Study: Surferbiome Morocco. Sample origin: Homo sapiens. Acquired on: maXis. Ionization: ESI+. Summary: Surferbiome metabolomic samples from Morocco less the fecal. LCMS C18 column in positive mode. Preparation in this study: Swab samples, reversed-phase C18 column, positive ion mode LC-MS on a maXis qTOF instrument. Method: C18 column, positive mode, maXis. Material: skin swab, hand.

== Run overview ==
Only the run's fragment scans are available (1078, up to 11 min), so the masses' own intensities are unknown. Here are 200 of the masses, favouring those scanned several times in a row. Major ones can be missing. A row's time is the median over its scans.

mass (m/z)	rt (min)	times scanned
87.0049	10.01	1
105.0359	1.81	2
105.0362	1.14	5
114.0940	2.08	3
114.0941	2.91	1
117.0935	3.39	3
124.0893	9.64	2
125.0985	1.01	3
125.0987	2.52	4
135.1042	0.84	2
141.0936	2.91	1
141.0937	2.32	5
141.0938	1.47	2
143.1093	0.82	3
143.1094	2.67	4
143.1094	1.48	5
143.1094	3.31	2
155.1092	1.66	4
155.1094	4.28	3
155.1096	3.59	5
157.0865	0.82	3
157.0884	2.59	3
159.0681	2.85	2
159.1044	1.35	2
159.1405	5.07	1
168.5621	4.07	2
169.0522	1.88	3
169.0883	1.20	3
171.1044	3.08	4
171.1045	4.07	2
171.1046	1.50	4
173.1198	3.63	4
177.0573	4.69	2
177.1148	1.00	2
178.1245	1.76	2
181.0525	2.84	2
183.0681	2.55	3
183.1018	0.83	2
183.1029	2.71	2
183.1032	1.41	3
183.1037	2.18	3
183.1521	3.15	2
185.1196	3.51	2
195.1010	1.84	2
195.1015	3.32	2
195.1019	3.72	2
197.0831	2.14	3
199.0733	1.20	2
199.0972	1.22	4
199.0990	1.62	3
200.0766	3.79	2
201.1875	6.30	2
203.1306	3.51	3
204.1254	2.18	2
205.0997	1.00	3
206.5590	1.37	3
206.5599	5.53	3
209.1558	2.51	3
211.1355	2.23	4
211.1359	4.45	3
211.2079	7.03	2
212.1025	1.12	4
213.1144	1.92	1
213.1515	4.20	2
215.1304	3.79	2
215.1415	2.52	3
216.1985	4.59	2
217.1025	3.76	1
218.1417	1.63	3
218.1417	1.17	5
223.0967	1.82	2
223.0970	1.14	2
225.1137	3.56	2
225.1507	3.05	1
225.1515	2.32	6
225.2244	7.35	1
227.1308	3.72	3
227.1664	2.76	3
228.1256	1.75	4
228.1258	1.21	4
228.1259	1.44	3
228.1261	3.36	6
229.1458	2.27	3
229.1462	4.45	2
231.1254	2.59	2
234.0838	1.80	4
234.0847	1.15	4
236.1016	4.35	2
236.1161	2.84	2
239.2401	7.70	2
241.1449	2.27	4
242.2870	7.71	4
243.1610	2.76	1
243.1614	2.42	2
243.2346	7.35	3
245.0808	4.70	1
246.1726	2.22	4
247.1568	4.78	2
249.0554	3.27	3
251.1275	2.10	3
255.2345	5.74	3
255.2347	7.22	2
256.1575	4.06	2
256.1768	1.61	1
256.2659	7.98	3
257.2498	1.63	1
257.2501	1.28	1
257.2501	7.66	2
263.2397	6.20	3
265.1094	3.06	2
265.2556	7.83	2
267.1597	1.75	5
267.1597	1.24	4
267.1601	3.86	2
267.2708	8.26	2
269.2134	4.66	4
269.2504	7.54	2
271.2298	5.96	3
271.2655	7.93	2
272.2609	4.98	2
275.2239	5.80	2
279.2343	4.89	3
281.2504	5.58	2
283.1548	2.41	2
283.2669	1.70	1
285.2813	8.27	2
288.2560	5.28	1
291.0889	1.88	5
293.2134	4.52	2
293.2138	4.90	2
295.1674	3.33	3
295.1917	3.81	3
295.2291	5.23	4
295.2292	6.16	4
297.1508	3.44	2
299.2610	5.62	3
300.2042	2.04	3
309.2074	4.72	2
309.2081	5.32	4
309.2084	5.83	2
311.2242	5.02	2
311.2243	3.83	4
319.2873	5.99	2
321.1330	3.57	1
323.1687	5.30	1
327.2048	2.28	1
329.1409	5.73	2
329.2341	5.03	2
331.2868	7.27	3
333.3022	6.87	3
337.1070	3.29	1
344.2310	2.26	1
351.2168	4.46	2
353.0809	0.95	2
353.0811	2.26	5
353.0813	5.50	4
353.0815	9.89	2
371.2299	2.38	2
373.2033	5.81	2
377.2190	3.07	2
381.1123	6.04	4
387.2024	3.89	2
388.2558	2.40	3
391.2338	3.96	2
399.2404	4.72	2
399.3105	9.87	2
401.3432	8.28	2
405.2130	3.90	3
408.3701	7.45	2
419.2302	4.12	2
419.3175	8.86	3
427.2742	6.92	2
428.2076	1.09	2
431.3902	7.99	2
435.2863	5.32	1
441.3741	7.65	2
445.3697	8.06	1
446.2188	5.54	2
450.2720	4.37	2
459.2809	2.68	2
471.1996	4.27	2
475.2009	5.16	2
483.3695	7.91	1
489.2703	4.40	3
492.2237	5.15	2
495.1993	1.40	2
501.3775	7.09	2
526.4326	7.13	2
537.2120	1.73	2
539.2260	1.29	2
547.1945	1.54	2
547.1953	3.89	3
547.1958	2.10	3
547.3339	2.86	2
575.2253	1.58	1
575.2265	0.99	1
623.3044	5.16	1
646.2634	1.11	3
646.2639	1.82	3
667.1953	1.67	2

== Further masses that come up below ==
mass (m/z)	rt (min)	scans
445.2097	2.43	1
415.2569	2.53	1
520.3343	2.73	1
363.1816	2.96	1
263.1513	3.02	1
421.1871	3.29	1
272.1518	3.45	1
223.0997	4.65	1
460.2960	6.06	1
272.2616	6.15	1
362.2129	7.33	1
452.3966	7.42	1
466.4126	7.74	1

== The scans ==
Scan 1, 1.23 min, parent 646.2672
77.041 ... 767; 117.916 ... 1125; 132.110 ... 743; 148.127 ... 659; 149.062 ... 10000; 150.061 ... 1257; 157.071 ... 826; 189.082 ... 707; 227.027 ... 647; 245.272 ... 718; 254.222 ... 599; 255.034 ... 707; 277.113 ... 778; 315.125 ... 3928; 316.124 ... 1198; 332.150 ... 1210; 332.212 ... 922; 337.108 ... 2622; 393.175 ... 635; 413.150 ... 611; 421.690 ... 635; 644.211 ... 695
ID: Tentatively Diethylene glycol dibenzoate, O=C(OCCOCCOC(=O)c1ccccc1)c1ccccc1 (C18H18O5, [2M+NH4]+). This ion alone may not settle the call. Confidence 0.50.
Peaks:
  77.041: C6H5+
  149.062: C9H9O2+
  315.125: C18H19O5+
  316.124: C10H22NO10+
  332.212: C16H30NO6+
  413.150: C19H25O10+

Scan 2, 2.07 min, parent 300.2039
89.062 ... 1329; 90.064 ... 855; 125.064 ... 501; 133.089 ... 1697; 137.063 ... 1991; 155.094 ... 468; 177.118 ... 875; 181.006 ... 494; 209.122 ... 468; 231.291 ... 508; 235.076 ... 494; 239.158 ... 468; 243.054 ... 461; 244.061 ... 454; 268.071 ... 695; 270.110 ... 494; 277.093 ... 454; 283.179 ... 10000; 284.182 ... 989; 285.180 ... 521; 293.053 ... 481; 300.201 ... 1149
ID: [M+NH4]+ of C12H26O7, probably Hexaethylene glycol, OCCOCCOCCOCCOCCOCCO. This scan alone may not settle the call. Confidence 0.86.
Ranked candidates for C12H26O7 [M+NH4]+:
  Hexaethylene glycol, OCCOCCOCCOCCOCCOCCO, p=86%
  none of these, p=14%
Peaks:
  89.062: C4H9O2+ (piece *CCOCCO)
  283.179: C12H27O7+ (loss of NH3)
  300.201: precursor

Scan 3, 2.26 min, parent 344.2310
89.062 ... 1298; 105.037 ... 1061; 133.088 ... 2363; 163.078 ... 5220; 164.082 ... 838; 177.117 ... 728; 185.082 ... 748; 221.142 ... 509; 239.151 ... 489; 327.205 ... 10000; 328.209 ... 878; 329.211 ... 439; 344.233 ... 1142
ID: Best structure, with high confidence: heptaethylene glycol, OCCOCCOCCOCCOCCOCCOCCO (C14H30O8, [M+NH4]+). Confidence 0.91. Likely class: Organooxygen compounds.
Ranked candidates for C14H30O8 [M+NH4]+:
  heptaethylene glycol, OCCOCCOCCOCCOCCOCCOCCO, p=91%
  none of these, p=9%
Peaks:
  89.062: C4H9O2+ (piece *CCOCCO)
  133.088: C6H13O3+ (piece *CCOCCOCCO)
  163.078: C10H11O2+
  185.082: C9H13O4+
  239.151: C10H23O6+ (piece *OCCOCCOCCOCCOCCO)
  327.205: C14H31O8+ (loss of NH3)
  344.233: precursor

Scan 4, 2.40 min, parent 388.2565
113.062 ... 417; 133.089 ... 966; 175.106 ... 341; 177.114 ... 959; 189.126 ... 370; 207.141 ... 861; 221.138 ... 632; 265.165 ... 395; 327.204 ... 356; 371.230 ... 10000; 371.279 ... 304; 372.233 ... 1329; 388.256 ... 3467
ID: [M+NH4]+ of C16H34O9, probably Octaethylene glycol, OCCOCCOCCOCCOCCOCCOCCOCCO. Confidence 0.85. Likely class: Organooxygen compounds.
Ranked candidates for C16H34O9 [M+NH4]+:
  Octaethylene glycol, OCCOCCOCCOCCOCCOCCOCCOCCO, p=85%
  none of these, p=15%
Peaks:
  113.062: C6H9O2+
  177.114: C8H17O4+ (piece *CCOCCOCCOCCO)
  207.141: C13H19O2+
  371.230: C16H35O9+ (loss of NH3)
  388.256: precursor

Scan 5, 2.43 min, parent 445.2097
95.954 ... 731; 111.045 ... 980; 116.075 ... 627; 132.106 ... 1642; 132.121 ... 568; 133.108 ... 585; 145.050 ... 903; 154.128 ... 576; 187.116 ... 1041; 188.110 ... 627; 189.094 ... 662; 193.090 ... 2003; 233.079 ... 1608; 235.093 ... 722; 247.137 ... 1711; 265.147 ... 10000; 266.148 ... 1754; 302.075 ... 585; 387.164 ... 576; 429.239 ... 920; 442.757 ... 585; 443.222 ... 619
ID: Likely dihydrophaseic acid 4-O-glucoside, CC(C=CC1(O)C2(C)COC1(C)CC(OC1OC(CO)C(O)C(O)C1O)C2)=CC(=O)O or a close isomer (C21H32O10, [M+H]+). Confidence 0.80.
Peaks:
  111.045: C6H7O2+
  145.050: C6H9O4+
  189.094: C12H13O2+
  193.090: C11H13O3+
  247.137: C15H19O3+ (loss of C6H14O7)
  265.147: C15H21O4+ (loss of C6H12O6)

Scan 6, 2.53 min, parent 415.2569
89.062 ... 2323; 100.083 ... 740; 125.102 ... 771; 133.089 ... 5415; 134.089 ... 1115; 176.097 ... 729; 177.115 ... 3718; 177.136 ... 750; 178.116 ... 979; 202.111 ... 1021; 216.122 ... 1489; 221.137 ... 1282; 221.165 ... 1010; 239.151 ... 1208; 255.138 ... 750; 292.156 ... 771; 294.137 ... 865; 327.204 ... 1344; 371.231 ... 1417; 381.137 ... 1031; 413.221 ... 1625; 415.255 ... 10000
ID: [M+H]+ of C18H38O10, probably Nonaethylene glycol, OCCOCCOCCOCCOCCOCCOCCOCCOCCO.

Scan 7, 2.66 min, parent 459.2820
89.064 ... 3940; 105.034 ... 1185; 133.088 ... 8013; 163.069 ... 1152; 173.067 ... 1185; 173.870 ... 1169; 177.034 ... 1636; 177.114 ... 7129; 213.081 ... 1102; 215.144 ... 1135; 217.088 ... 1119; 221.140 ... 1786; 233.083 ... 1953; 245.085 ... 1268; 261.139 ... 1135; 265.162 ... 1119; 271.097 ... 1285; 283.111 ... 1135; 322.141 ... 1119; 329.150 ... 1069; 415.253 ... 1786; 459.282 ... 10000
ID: [M+H]+ of C20H42O11, probably decaethylene glycol, OCCOCCOCCOCCOCCOCCOCCOCCOCCOCCO. Confidence 0.84. Likely class: Organooxygen compounds.
Ranked candidates for C20H42O11 [M+H]+:
  decaethylene glycol, OCCOCCOCCOCCOCCOCCOCCOCCOCCOCCO, p=84%
  CCOC(O)COCCOCCOCCOCCOCCOCCOCCOCCO, p=3%
  none of these, p=13%
Peaks:
  105.034: C7H5O+
  133.088: C6H13O3+ (piece *CCOCCOCCO)
  177.114: C8H17O4+ (piece *CCOCCOCCOCCO)
  215.144: C15H19O+
  217.088: C13H13O3+
  221.140: C10H21O5+ (piece *CCOCCOCCOCCOCCO)
  233.083: C13H13O4+
  329.150: C12H25O10+ (loss of C8H18O)
  415.253: C18H39O10+ (loss of C2H4O)
  459.282: precursor

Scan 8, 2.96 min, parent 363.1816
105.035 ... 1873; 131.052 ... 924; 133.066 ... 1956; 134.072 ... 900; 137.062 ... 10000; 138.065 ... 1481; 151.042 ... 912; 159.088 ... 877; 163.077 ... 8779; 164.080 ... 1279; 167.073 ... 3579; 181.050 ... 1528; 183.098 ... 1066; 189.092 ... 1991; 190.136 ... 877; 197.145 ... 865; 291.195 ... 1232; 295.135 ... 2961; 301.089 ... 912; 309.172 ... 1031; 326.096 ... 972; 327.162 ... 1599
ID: [M+H]+ of C20H26O6, probably Secoisolariciresinol, COc1cc(CC(CO)C(CO)Cc2ccc(O)c(OC)c2)ccc1O. Confidence 0.78.
Ranked candidates for C20H26O6 [M+H]+:
  Secoisolariciresinol, COc1cc(CC(CO)C(CO)Cc2ccc(O)c(OC)c2)ccc1O, p=78%
  Tetrahydrodehydrodiconiferyl alcohol, COc1cc(CC(CO)c2cc(CCCO)cc(OC)c2O)ccc1O, p=4%
  none of these, p=18%
Peaks:
  105.035: C7H5O+
  131.052: C9H7O+
  133.066: C9H9O+
  137.062: C8H9O2+ (piece *Cc1ccc(O)c(OC)c1)
  163.077: C10H11O2+
  167.073: C9H11O3+ (loss of C11H16O3)
  181.050: C9H9O4+ (loss of C11H18O2)
  189.092: C12H13O2+ (loss of C8H14O4)
  291.195: C18H27O3+ (loss of C2O3)
  295.135: C19H19O3+
  309.172: C17H25O5+ (loss of C3H2O)
  327.162: C20H23O4+ (loss of 2 H2O)

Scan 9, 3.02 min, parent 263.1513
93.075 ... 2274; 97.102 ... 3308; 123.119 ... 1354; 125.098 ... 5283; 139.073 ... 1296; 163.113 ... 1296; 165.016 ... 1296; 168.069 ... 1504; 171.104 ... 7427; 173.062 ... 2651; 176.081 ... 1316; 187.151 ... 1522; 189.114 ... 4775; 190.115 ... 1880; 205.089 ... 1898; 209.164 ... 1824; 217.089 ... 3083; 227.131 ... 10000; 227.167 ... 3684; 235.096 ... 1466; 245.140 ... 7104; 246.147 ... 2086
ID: Tentatively the lipid MG 9:1;O2 (C12H22O6, [M+H]+). Confidence 0.64.
Peaks:
  97.102: C7H13+ (loss of C5H10O6)
  123.119: C9H15+ (loss of C3H8O6)
  125.098: C8H13O+ (loss of C4H10O5)
  163.113: C11H15O+
  171.104: C9H15O3+ (loss of C3H8O3)
  189.114: C9H17O4+ (loss of C3H6O2)
  227.131: C12H19O4+ (loss of 2 H2O)
  245.140: C12H21O5+ (loss of H2O)

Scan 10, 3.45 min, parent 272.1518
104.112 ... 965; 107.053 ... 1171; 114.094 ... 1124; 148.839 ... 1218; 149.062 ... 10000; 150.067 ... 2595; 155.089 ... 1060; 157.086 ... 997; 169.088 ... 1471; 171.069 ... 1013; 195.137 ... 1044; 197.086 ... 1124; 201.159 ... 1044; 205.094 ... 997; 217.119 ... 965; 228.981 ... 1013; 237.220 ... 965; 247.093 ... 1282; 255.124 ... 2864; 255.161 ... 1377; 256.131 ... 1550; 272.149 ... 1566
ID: Tentatively 2-[2-(2-hydroxyethoxy)ethoxy]ethyl benzoate, O=C(OCCOCCOCCO)c1ccccc1 (C13H18O5, [M+NH4]+). This scan alone may not settle the call. Confidence 0.69.
Ranked candidates for C13H18O5 [M+NH4]+:
  2-[2-(2-hydroxyethoxy)ethoxy]ethyl benzoate, O=C(OCCOCCOCCO)c1ccccc1, p=69%
  none of these, p=31%
Peaks:
  149.062: C9H9O2+
  157.086: C8H13O3+ (loss of C5H9NO2)
  169.088: C9H13O3+ (loss of C4H9NO2)
  255.124: C13H19O5+ (loss of NH3)
  272.149: precursor

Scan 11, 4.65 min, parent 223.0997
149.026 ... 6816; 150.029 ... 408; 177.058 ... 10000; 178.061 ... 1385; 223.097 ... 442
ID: [M+H]+ of C12H14O4, probably Diethyl phthalate, CCOC(=O)c1ccccc1C(=O)OCC. This scan alone may not settle the call. Confidence 0.85.
Ranked candidates for C12H14O4 [M+H]+:
  Diethyl phthalate, CCOC(=O)c1ccccc1C(=O)OCC, p=85%
  none of these, p=15%
Peaks:
  149.026: C8H5O3+ (loss of C4H10O)
  177.058: C10H9O3+ (loss of C2H6O)
  223.097: precursor

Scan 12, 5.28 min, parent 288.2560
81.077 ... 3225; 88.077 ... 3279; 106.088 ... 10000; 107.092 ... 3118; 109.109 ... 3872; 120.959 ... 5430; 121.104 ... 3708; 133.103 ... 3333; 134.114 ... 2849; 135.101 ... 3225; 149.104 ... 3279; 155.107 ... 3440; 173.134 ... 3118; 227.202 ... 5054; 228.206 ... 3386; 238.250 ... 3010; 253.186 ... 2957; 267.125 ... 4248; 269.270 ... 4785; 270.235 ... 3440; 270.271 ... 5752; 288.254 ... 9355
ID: [M+H]+ of C16H33NO3; a weak lead is Lauryl diethanolamide, CCCCCCCCCCCC(=O)N(CCO)CCO or something close to it. Some main peaks are unassigned, so the spectrum may be mixed.

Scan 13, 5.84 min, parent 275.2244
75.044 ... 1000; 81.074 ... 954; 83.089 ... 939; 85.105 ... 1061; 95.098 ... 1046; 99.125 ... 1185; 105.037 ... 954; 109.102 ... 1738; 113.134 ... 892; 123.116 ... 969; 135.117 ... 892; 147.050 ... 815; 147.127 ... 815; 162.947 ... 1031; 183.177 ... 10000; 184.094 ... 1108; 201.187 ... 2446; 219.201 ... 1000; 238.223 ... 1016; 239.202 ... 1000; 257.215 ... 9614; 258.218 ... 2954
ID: Tentatively the lipid MG 12:0 (C15H30O4, [M+H]+). Confidence 0.56.
Peaks:
  75.044: C3H7O2+
  109.102: C8H13+
  113.134: C8H17+ (loss of C7H14O4)
  123.116: C9H15+
  135.117: C10H15+
  183.177: C12H23O+ (loss of C3H8O3)
  201.187: C12H25O2+ (loss of C3H6O2)
  239.202: C15H27O2+ (loss of 2 H2O)
  257.215: C15H29O3+ (loss of H2O)

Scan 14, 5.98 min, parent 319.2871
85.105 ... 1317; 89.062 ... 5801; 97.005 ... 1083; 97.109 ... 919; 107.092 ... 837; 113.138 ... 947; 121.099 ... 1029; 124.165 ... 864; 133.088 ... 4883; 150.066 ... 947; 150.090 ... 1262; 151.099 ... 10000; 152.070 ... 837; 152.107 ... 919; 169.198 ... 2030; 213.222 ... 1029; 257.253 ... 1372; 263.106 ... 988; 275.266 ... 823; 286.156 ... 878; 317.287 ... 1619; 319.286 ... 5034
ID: [M+H]+ of C18H38O4; a weak lead is Triethylene Glycol Monododecyl Ether, CCCCCCCCCCCCOCCOCCOCCO or something close to it. Confidence 0.57. Likely class: Organooxygen compounds.
Ranked candidates for C18H38O4 [M+H]+:
  Triethylene Glycol Monododecyl Ether, CCCCCCCCCCCCOCCOCCOCCO, p=26%
  none of these, p=74%
Peaks:
  151.099: C6H15O4+ (loss of C12H24)
  169.198: C12H25+ (loss of C6H14O4)
  213.222: C14H29O+ (loss of C4H10O3)
  319.286: precursor

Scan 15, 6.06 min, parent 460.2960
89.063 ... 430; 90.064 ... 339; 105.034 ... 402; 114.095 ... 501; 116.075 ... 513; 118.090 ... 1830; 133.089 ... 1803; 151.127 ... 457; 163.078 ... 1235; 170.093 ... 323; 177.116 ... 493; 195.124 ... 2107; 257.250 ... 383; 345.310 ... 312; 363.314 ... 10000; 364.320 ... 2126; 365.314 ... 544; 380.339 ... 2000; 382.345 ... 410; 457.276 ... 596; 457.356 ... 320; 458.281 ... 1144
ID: [M+NH4]+ of C20H42O8S; a weak lead is CCCCCCCCCCCCOCCOCCOCCOCCOS(=O)(=O)O or something close to it. Confidence 0.59. Likely class: Organic sulfuric acids and derivatives.
Peaks:
  105.034: C7H5O+
  133.089: C6H13O3+
  163.078: C10H11O2+
  363.314: C20H43O5+ (loss of H3NO3S)

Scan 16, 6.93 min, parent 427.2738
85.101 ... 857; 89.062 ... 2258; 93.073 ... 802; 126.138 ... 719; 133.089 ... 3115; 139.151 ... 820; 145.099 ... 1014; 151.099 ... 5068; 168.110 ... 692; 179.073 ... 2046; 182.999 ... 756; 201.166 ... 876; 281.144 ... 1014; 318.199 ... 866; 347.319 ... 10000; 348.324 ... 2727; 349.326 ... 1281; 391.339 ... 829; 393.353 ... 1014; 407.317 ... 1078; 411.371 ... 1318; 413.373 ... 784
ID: Likely 2-[2-(2-tetradecoxyethoxy)ethoxy]ethyl hydrogen sulfate, CCCCCCCCCCCCCCOCCOCCOCCOS(=O)(=O)O or a close isomer (C20H42O7S, [M+H]+). Confidence 0.71.
Peaks:
  85.101: C6H13+
  139.151: C10H19+
  151.099: C6H15O4+
  182.999: C4H7O6S+
  201.166: C15H21+
  281.144: C12H25O5S+ (loss of C8H18O2)
  347.319: C20H43O4+ (loss of SO3)

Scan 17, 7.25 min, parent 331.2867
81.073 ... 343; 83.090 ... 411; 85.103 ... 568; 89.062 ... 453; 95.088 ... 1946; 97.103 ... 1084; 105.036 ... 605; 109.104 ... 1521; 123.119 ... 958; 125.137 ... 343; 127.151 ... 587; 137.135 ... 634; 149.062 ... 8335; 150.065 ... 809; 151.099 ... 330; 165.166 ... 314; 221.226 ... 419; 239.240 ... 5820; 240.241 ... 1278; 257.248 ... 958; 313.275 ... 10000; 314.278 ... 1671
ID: [M+H]+ of C19H38O4. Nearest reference: MG 16:0; the fit is partial. Could also be Ceratodictyol.
Peaks:
  85.103: C6H13+
  95.088: C7H11+
  97.103: C7H13+
  109.104: C8H13+
  123.119: C9H15+
  127.151: C9H19+
  165.166: C12H21+
  221.226: C16H29+
  239.240: C16H31O+ (loss of C3H8O3)
  257.248: C16H33O2+ (loss of C3H6O2)
  313.275: C19H37O3+ (loss of H2O)

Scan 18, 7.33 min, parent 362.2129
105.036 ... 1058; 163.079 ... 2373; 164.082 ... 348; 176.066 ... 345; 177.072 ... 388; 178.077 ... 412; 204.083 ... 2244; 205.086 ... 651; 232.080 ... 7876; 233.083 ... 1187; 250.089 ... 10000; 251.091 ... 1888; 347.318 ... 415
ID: Level 3: C24H27NO2 | [M+H]+ | Octocrylene or isomer | CCCCC(CC)COC(=O)C(C#N)=C(c1ccccc1)c1ccccc1.
Peaks:
  177.072: C14H9+ (loss of C10H19NO2)
  204.083: C15H10N+ (loss of C9H18O2)
  232.080: C16H10NO+ (loss of C8H18O)
  250.089: C16H12NO2+ (loss of C8H16)

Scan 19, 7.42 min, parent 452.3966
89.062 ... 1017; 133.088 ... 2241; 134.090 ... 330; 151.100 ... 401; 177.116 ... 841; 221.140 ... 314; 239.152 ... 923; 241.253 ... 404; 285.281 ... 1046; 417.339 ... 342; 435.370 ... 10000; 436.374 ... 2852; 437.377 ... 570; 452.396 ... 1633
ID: [M+NH4]+ of C24H50O6; a weak lead is CCCCCCCCCCCCCCOCCOCCOCCOCCOCCO or something close to it. Confidence 0.50.
Peaks:
  239.152: C10H23O6+
  241.253: C16H33O+
  435.370: C24H51O6+ (loss of NH3)
  452.396: precursor

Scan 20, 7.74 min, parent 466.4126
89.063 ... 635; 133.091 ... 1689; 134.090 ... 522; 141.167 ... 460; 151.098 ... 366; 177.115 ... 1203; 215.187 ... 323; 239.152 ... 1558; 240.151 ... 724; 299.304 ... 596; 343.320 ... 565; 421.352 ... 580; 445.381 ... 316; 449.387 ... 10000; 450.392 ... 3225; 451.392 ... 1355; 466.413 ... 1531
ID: [M+NH4]+ of C25H52O6; a weak lead is CCCCCCCCCCCCCCCOCCOCCOCCOCCOCCO or something close to it. Confidence 0.55. Likely class: Organooxygen compounds.
Peaks:
  141.167: C10H21+
  177.115: C8H17O4+
  239.152: C10H23O6+
  421.352: C23H49O6+ (loss of C2H7N)
  449.387: C25H53O6+ (loss of NH3)
  466.413: precursor

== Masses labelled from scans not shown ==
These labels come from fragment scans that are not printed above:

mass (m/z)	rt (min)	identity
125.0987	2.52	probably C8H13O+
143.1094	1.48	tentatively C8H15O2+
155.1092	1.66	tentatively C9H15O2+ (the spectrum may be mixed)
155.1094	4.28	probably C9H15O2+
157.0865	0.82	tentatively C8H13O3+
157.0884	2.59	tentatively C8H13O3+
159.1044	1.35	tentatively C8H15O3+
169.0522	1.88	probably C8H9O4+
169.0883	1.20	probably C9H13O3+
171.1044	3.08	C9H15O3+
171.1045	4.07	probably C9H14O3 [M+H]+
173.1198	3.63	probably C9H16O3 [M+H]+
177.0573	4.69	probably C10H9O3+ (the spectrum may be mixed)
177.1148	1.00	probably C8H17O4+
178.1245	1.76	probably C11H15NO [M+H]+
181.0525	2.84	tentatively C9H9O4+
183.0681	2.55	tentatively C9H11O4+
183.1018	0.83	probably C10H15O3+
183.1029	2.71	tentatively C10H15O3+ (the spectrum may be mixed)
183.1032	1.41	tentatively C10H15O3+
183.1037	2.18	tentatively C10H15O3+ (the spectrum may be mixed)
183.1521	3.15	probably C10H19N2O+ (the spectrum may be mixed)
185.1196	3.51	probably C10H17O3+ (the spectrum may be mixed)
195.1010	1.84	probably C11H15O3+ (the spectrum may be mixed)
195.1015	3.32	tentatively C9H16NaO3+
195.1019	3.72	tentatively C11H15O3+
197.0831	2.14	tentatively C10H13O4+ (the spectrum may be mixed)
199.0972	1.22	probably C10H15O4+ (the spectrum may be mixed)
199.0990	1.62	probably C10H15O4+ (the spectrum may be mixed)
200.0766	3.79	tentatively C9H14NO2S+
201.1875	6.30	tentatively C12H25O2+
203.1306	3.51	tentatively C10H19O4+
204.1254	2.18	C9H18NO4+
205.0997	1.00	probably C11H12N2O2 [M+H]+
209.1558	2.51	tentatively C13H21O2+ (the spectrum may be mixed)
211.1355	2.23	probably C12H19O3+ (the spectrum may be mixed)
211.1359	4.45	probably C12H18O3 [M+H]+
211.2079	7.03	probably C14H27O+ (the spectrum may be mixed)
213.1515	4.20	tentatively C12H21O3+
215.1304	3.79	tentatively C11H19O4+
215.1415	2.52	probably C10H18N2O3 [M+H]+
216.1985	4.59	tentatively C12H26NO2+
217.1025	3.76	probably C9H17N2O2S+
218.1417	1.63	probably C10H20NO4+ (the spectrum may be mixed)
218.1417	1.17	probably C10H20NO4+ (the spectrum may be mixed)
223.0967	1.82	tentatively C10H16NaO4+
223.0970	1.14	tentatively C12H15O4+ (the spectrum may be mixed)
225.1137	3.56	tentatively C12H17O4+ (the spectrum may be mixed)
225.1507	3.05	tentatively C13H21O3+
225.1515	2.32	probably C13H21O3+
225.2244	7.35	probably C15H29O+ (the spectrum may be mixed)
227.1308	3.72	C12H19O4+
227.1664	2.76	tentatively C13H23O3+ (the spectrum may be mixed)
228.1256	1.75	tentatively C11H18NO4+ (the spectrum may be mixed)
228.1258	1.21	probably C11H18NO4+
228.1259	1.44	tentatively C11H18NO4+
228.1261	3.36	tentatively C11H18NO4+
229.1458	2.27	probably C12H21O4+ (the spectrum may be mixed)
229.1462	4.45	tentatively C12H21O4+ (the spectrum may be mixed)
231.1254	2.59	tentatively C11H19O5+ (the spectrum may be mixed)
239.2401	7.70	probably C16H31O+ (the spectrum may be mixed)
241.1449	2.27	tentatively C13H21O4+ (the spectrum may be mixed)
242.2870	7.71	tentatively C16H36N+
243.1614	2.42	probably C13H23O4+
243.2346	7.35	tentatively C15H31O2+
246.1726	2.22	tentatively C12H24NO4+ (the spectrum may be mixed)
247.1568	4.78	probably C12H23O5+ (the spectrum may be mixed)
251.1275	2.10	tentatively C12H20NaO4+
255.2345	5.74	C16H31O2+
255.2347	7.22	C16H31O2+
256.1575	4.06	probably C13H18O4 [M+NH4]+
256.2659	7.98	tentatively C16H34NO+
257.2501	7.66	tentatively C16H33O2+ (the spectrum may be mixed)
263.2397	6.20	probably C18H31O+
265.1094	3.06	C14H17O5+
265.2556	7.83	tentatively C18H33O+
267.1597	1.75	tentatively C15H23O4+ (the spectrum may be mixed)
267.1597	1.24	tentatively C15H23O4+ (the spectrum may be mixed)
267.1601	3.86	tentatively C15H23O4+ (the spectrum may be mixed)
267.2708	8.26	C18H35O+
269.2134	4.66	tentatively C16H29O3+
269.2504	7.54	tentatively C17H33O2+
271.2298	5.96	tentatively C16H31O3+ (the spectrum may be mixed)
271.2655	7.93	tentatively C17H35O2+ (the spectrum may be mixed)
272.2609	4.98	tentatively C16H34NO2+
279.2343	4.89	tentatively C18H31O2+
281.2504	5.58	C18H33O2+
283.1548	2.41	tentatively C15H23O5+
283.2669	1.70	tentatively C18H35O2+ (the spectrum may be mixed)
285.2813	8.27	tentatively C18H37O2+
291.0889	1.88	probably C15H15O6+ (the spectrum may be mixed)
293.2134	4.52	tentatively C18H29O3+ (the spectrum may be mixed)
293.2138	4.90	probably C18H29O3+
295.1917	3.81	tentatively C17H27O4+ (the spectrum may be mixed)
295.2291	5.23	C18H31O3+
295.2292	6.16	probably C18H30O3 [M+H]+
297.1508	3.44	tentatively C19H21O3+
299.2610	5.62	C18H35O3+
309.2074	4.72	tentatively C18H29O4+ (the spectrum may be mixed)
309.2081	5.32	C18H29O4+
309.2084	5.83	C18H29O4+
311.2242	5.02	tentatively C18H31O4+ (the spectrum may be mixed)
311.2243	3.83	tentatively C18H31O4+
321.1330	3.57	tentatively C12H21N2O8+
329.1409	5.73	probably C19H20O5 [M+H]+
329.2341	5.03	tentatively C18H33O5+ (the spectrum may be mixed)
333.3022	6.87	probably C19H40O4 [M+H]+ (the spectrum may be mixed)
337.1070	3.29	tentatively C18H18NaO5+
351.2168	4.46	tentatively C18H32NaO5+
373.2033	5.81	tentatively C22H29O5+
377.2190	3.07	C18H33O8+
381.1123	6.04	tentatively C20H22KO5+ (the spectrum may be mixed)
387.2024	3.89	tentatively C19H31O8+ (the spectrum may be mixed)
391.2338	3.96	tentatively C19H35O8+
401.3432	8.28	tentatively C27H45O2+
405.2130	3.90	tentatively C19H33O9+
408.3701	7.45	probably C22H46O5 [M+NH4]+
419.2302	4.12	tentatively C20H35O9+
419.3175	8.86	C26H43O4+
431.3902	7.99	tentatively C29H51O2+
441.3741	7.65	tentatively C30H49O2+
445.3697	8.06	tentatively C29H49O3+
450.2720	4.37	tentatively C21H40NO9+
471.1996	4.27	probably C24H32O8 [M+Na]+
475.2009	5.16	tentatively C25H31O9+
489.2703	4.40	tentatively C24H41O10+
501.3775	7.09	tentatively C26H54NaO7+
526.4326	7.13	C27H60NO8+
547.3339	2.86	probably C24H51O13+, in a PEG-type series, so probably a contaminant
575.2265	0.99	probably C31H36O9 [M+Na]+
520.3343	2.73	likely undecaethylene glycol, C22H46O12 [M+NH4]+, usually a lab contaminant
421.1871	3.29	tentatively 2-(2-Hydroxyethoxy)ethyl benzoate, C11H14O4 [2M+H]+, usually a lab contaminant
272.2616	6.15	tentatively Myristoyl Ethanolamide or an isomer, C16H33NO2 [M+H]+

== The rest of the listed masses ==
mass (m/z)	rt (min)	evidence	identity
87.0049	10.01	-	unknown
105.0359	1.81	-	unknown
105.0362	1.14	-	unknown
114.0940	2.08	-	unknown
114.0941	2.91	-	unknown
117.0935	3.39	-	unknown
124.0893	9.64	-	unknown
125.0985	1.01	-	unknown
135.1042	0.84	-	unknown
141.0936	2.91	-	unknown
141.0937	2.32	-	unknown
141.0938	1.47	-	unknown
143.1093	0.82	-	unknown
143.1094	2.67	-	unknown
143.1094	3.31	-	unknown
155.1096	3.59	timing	probably [M+H-H2O]+ of the molecule that gives 173.1198 (C9H16O3)
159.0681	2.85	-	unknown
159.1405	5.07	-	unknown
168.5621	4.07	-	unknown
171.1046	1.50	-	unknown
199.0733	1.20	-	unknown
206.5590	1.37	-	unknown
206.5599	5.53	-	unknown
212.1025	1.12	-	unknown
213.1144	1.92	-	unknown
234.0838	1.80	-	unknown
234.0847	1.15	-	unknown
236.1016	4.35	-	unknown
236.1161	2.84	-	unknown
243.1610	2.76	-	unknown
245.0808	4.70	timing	probably [M+Na]+ of the molecule that gives 223.0997 (likely Diethyl phthalate), usually a lab contaminant
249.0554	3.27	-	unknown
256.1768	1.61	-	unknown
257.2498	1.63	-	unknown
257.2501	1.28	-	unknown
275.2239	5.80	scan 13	tentatively MG 12:0, C15H30O4 [M+H]+
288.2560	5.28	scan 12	tentatively Lauryl diethanolamide or an isomer, C16H33NO3 [M+H]+ (the spectrum may be mixed), usually a lab contaminant
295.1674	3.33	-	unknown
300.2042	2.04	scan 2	likely Hexaethylene glycol, C12H26O7 [M+NH4]+, usually a lab contaminant
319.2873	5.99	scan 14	tentatively Triethylene Glycol Monododecyl Ether or an isomer, C18H38O4 [M+H]+, usually a lab contaminant
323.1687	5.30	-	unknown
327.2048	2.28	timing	probably [M+H]+ of the molecule that gives 344.2310 (heptaethylene glycol), usually a lab contaminant
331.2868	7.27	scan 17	tentatively MG 16:0 or an isomer, C19H38O4 [M+H]+
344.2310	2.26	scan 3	heptaethylene glycol, C14H30O8 [M+NH4]+, usually a lab contaminant
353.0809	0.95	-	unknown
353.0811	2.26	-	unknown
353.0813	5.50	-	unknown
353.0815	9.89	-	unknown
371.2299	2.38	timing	probably [M+H]+ of the molecule that gives 388.2558 (likely Octaethylene glycol), usually a lab contaminant
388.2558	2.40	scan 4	likely Octaethylene glycol, C16H34O9 [M+NH4]+, usually a lab contaminant
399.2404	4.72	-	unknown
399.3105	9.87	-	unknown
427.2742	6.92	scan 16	likely 2-[2-(2-tetradecoxyethoxy)ethoxy]ethyl hydrogen sulfate or an isomer, C20H42O7S [M+H]+, usually a lab contaminant
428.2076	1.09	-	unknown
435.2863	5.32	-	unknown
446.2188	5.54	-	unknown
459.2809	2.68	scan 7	likely decaethylene glycol, C20H42O11 [M+H]+, usually a lab contaminant
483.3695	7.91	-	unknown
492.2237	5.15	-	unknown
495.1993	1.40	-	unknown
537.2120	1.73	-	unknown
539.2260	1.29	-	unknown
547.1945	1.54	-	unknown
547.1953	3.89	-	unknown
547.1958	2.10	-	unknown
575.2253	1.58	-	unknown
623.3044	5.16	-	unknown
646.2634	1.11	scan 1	tentatively Diethylene glycol dibenzoate, C18H18O5 [2M+NH4]+, usually a lab contaminant
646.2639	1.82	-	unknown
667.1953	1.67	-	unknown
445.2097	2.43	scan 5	likely dihydrophaseic acid 4-O-glucoside or an isomer, C21H32O10 [M+H]+
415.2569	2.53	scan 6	likely Nonaethylene glycol, C18H38O10 [M+H]+, usually a lab contaminant
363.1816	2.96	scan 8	likely Secoisolariciresinol, C20H26O6 [M+H]+
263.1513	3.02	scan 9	tentatively MG 9:1;O2, C12H22O6 [M+H]+
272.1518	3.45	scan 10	tentatively 2-[2-(2-hydroxyethoxy)ethoxy]ethyl benzoate, C13H18O5 [M+NH4]+, usually a lab contaminant
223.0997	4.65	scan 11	likely Diethyl phthalate, C12H14O4 [M+H]+, usually a lab contaminant
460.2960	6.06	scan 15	tentatively CCCCCCCCCCCCOCCOCCOCCOCCOS(=O)(=O)O or an isomer, C20H42O8S [M+NH4]+, usually a lab contaminant
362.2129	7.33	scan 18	tentatively Octocrylene or an isomer, C24H27NO2 [M+H]+, usually a lab contaminant
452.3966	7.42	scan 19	tentatively CCCCCCCCCCCCCCOCCOCCOCCOCCOCCO or an isomer, C24H50O6 [M+NH4]+, usually a lab contaminant
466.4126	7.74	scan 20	tentatively CCCCCCCCCCCCCCCOCCOCCOCCOCCOCCO or an isomer, C25H52O6 [M+NH4]+, usually a lab contaminant

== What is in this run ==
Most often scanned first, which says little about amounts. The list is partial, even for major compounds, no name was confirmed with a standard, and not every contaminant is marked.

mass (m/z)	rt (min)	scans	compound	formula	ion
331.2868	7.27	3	tentatively MG 16:0 or an isomer	C19H38O4	[M+H]+
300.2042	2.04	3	likely Hexaethylene glycol, usually a lab contaminant	C12H26O7	[M+NH4]+
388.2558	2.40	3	likely Octaethylene glycol, usually a lab contaminant	C16H34O9	[M+NH4]+
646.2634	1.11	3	tentatively Diethylene glycol dibenzoate, usually a lab contaminant	C18H18O5	[2M+NH4]+
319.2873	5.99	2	tentatively Triethylene Glycol Monododecyl Ether or an isomer, usually a lab contaminant	C18H38O4	[M+H]+
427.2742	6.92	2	likely 2-[2-(2-tetradecoxyethoxy)ethoxy]ethyl hydrogen sulfate or an isomer, usually a lab contaminant	C20H42O7S	[M+H]+
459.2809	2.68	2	likely decaethylene glycol, usually a lab contaminant	C20H42O11	[M+H]+
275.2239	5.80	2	tentatively MG 12:0	C15H30O4	[M+H]+
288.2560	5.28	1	tentatively Lauryl diethanolamide or an isomer (the spectrum may be mixed), usually a lab contaminant	C16H33NO3	[M+H]+
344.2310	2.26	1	heptaethylene glycol, usually a lab contaminant	C14H30O8	[M+NH4]+
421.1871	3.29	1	tentatively 2-(2-Hydroxyethoxy)ethyl benzoate, usually a lab contaminant	C11H14O4	[2M+H]+
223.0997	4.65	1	likely Diethyl phthalate, usually a lab contaminant	C12H14O4	[M+H]+
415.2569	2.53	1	likely Nonaethylene glycol, usually a lab contaminant	C18H38O10	[M+H]+
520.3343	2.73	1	likely undecaethylene glycol, usually a lab contaminant	C22H46O12	[M+NH4]+
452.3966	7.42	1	tentatively CCCCCCCCCCCCCCOCCOCCOCCOCCOCCO or an isomer, usually a lab contaminant	C24H50O6	[M+NH4]+
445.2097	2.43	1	likely dihydrophaseic acid 4-O-glucoside or an isomer	C21H32O10	[M+H]+
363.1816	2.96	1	likely Secoisolariciresinol	C20H26O6	[M+H]+
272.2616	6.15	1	tentatively Myristoyl Ethanolamide or an isomer	C16H33NO2	[M+H]+
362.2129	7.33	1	tentatively Octocrylene or an isomer, usually a lab contaminant	C24H27NO2	[M+H]+
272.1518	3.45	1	tentatively 2-[2-(2-hydroxyethoxy)ethoxy]ethyl benzoate, usually a lab contaminant	C13H18O5	[M+NH4]+
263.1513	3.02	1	tentatively MG 9:1;O2	C12H22O6	[M+H]+
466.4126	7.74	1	tentatively CCCCCCCCCCCCCCCOCCOCCOCCOCCOCCO or an isomer, usually a lab contaminant	C25H52O6	[M+NH4]+
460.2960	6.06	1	tentatively CCCCCCCCCCCCOCCOCCOCCOCCOS(=O)(=O)O or an isomer, usually a lab contaminant	C20H42O8S	[M+NH4]+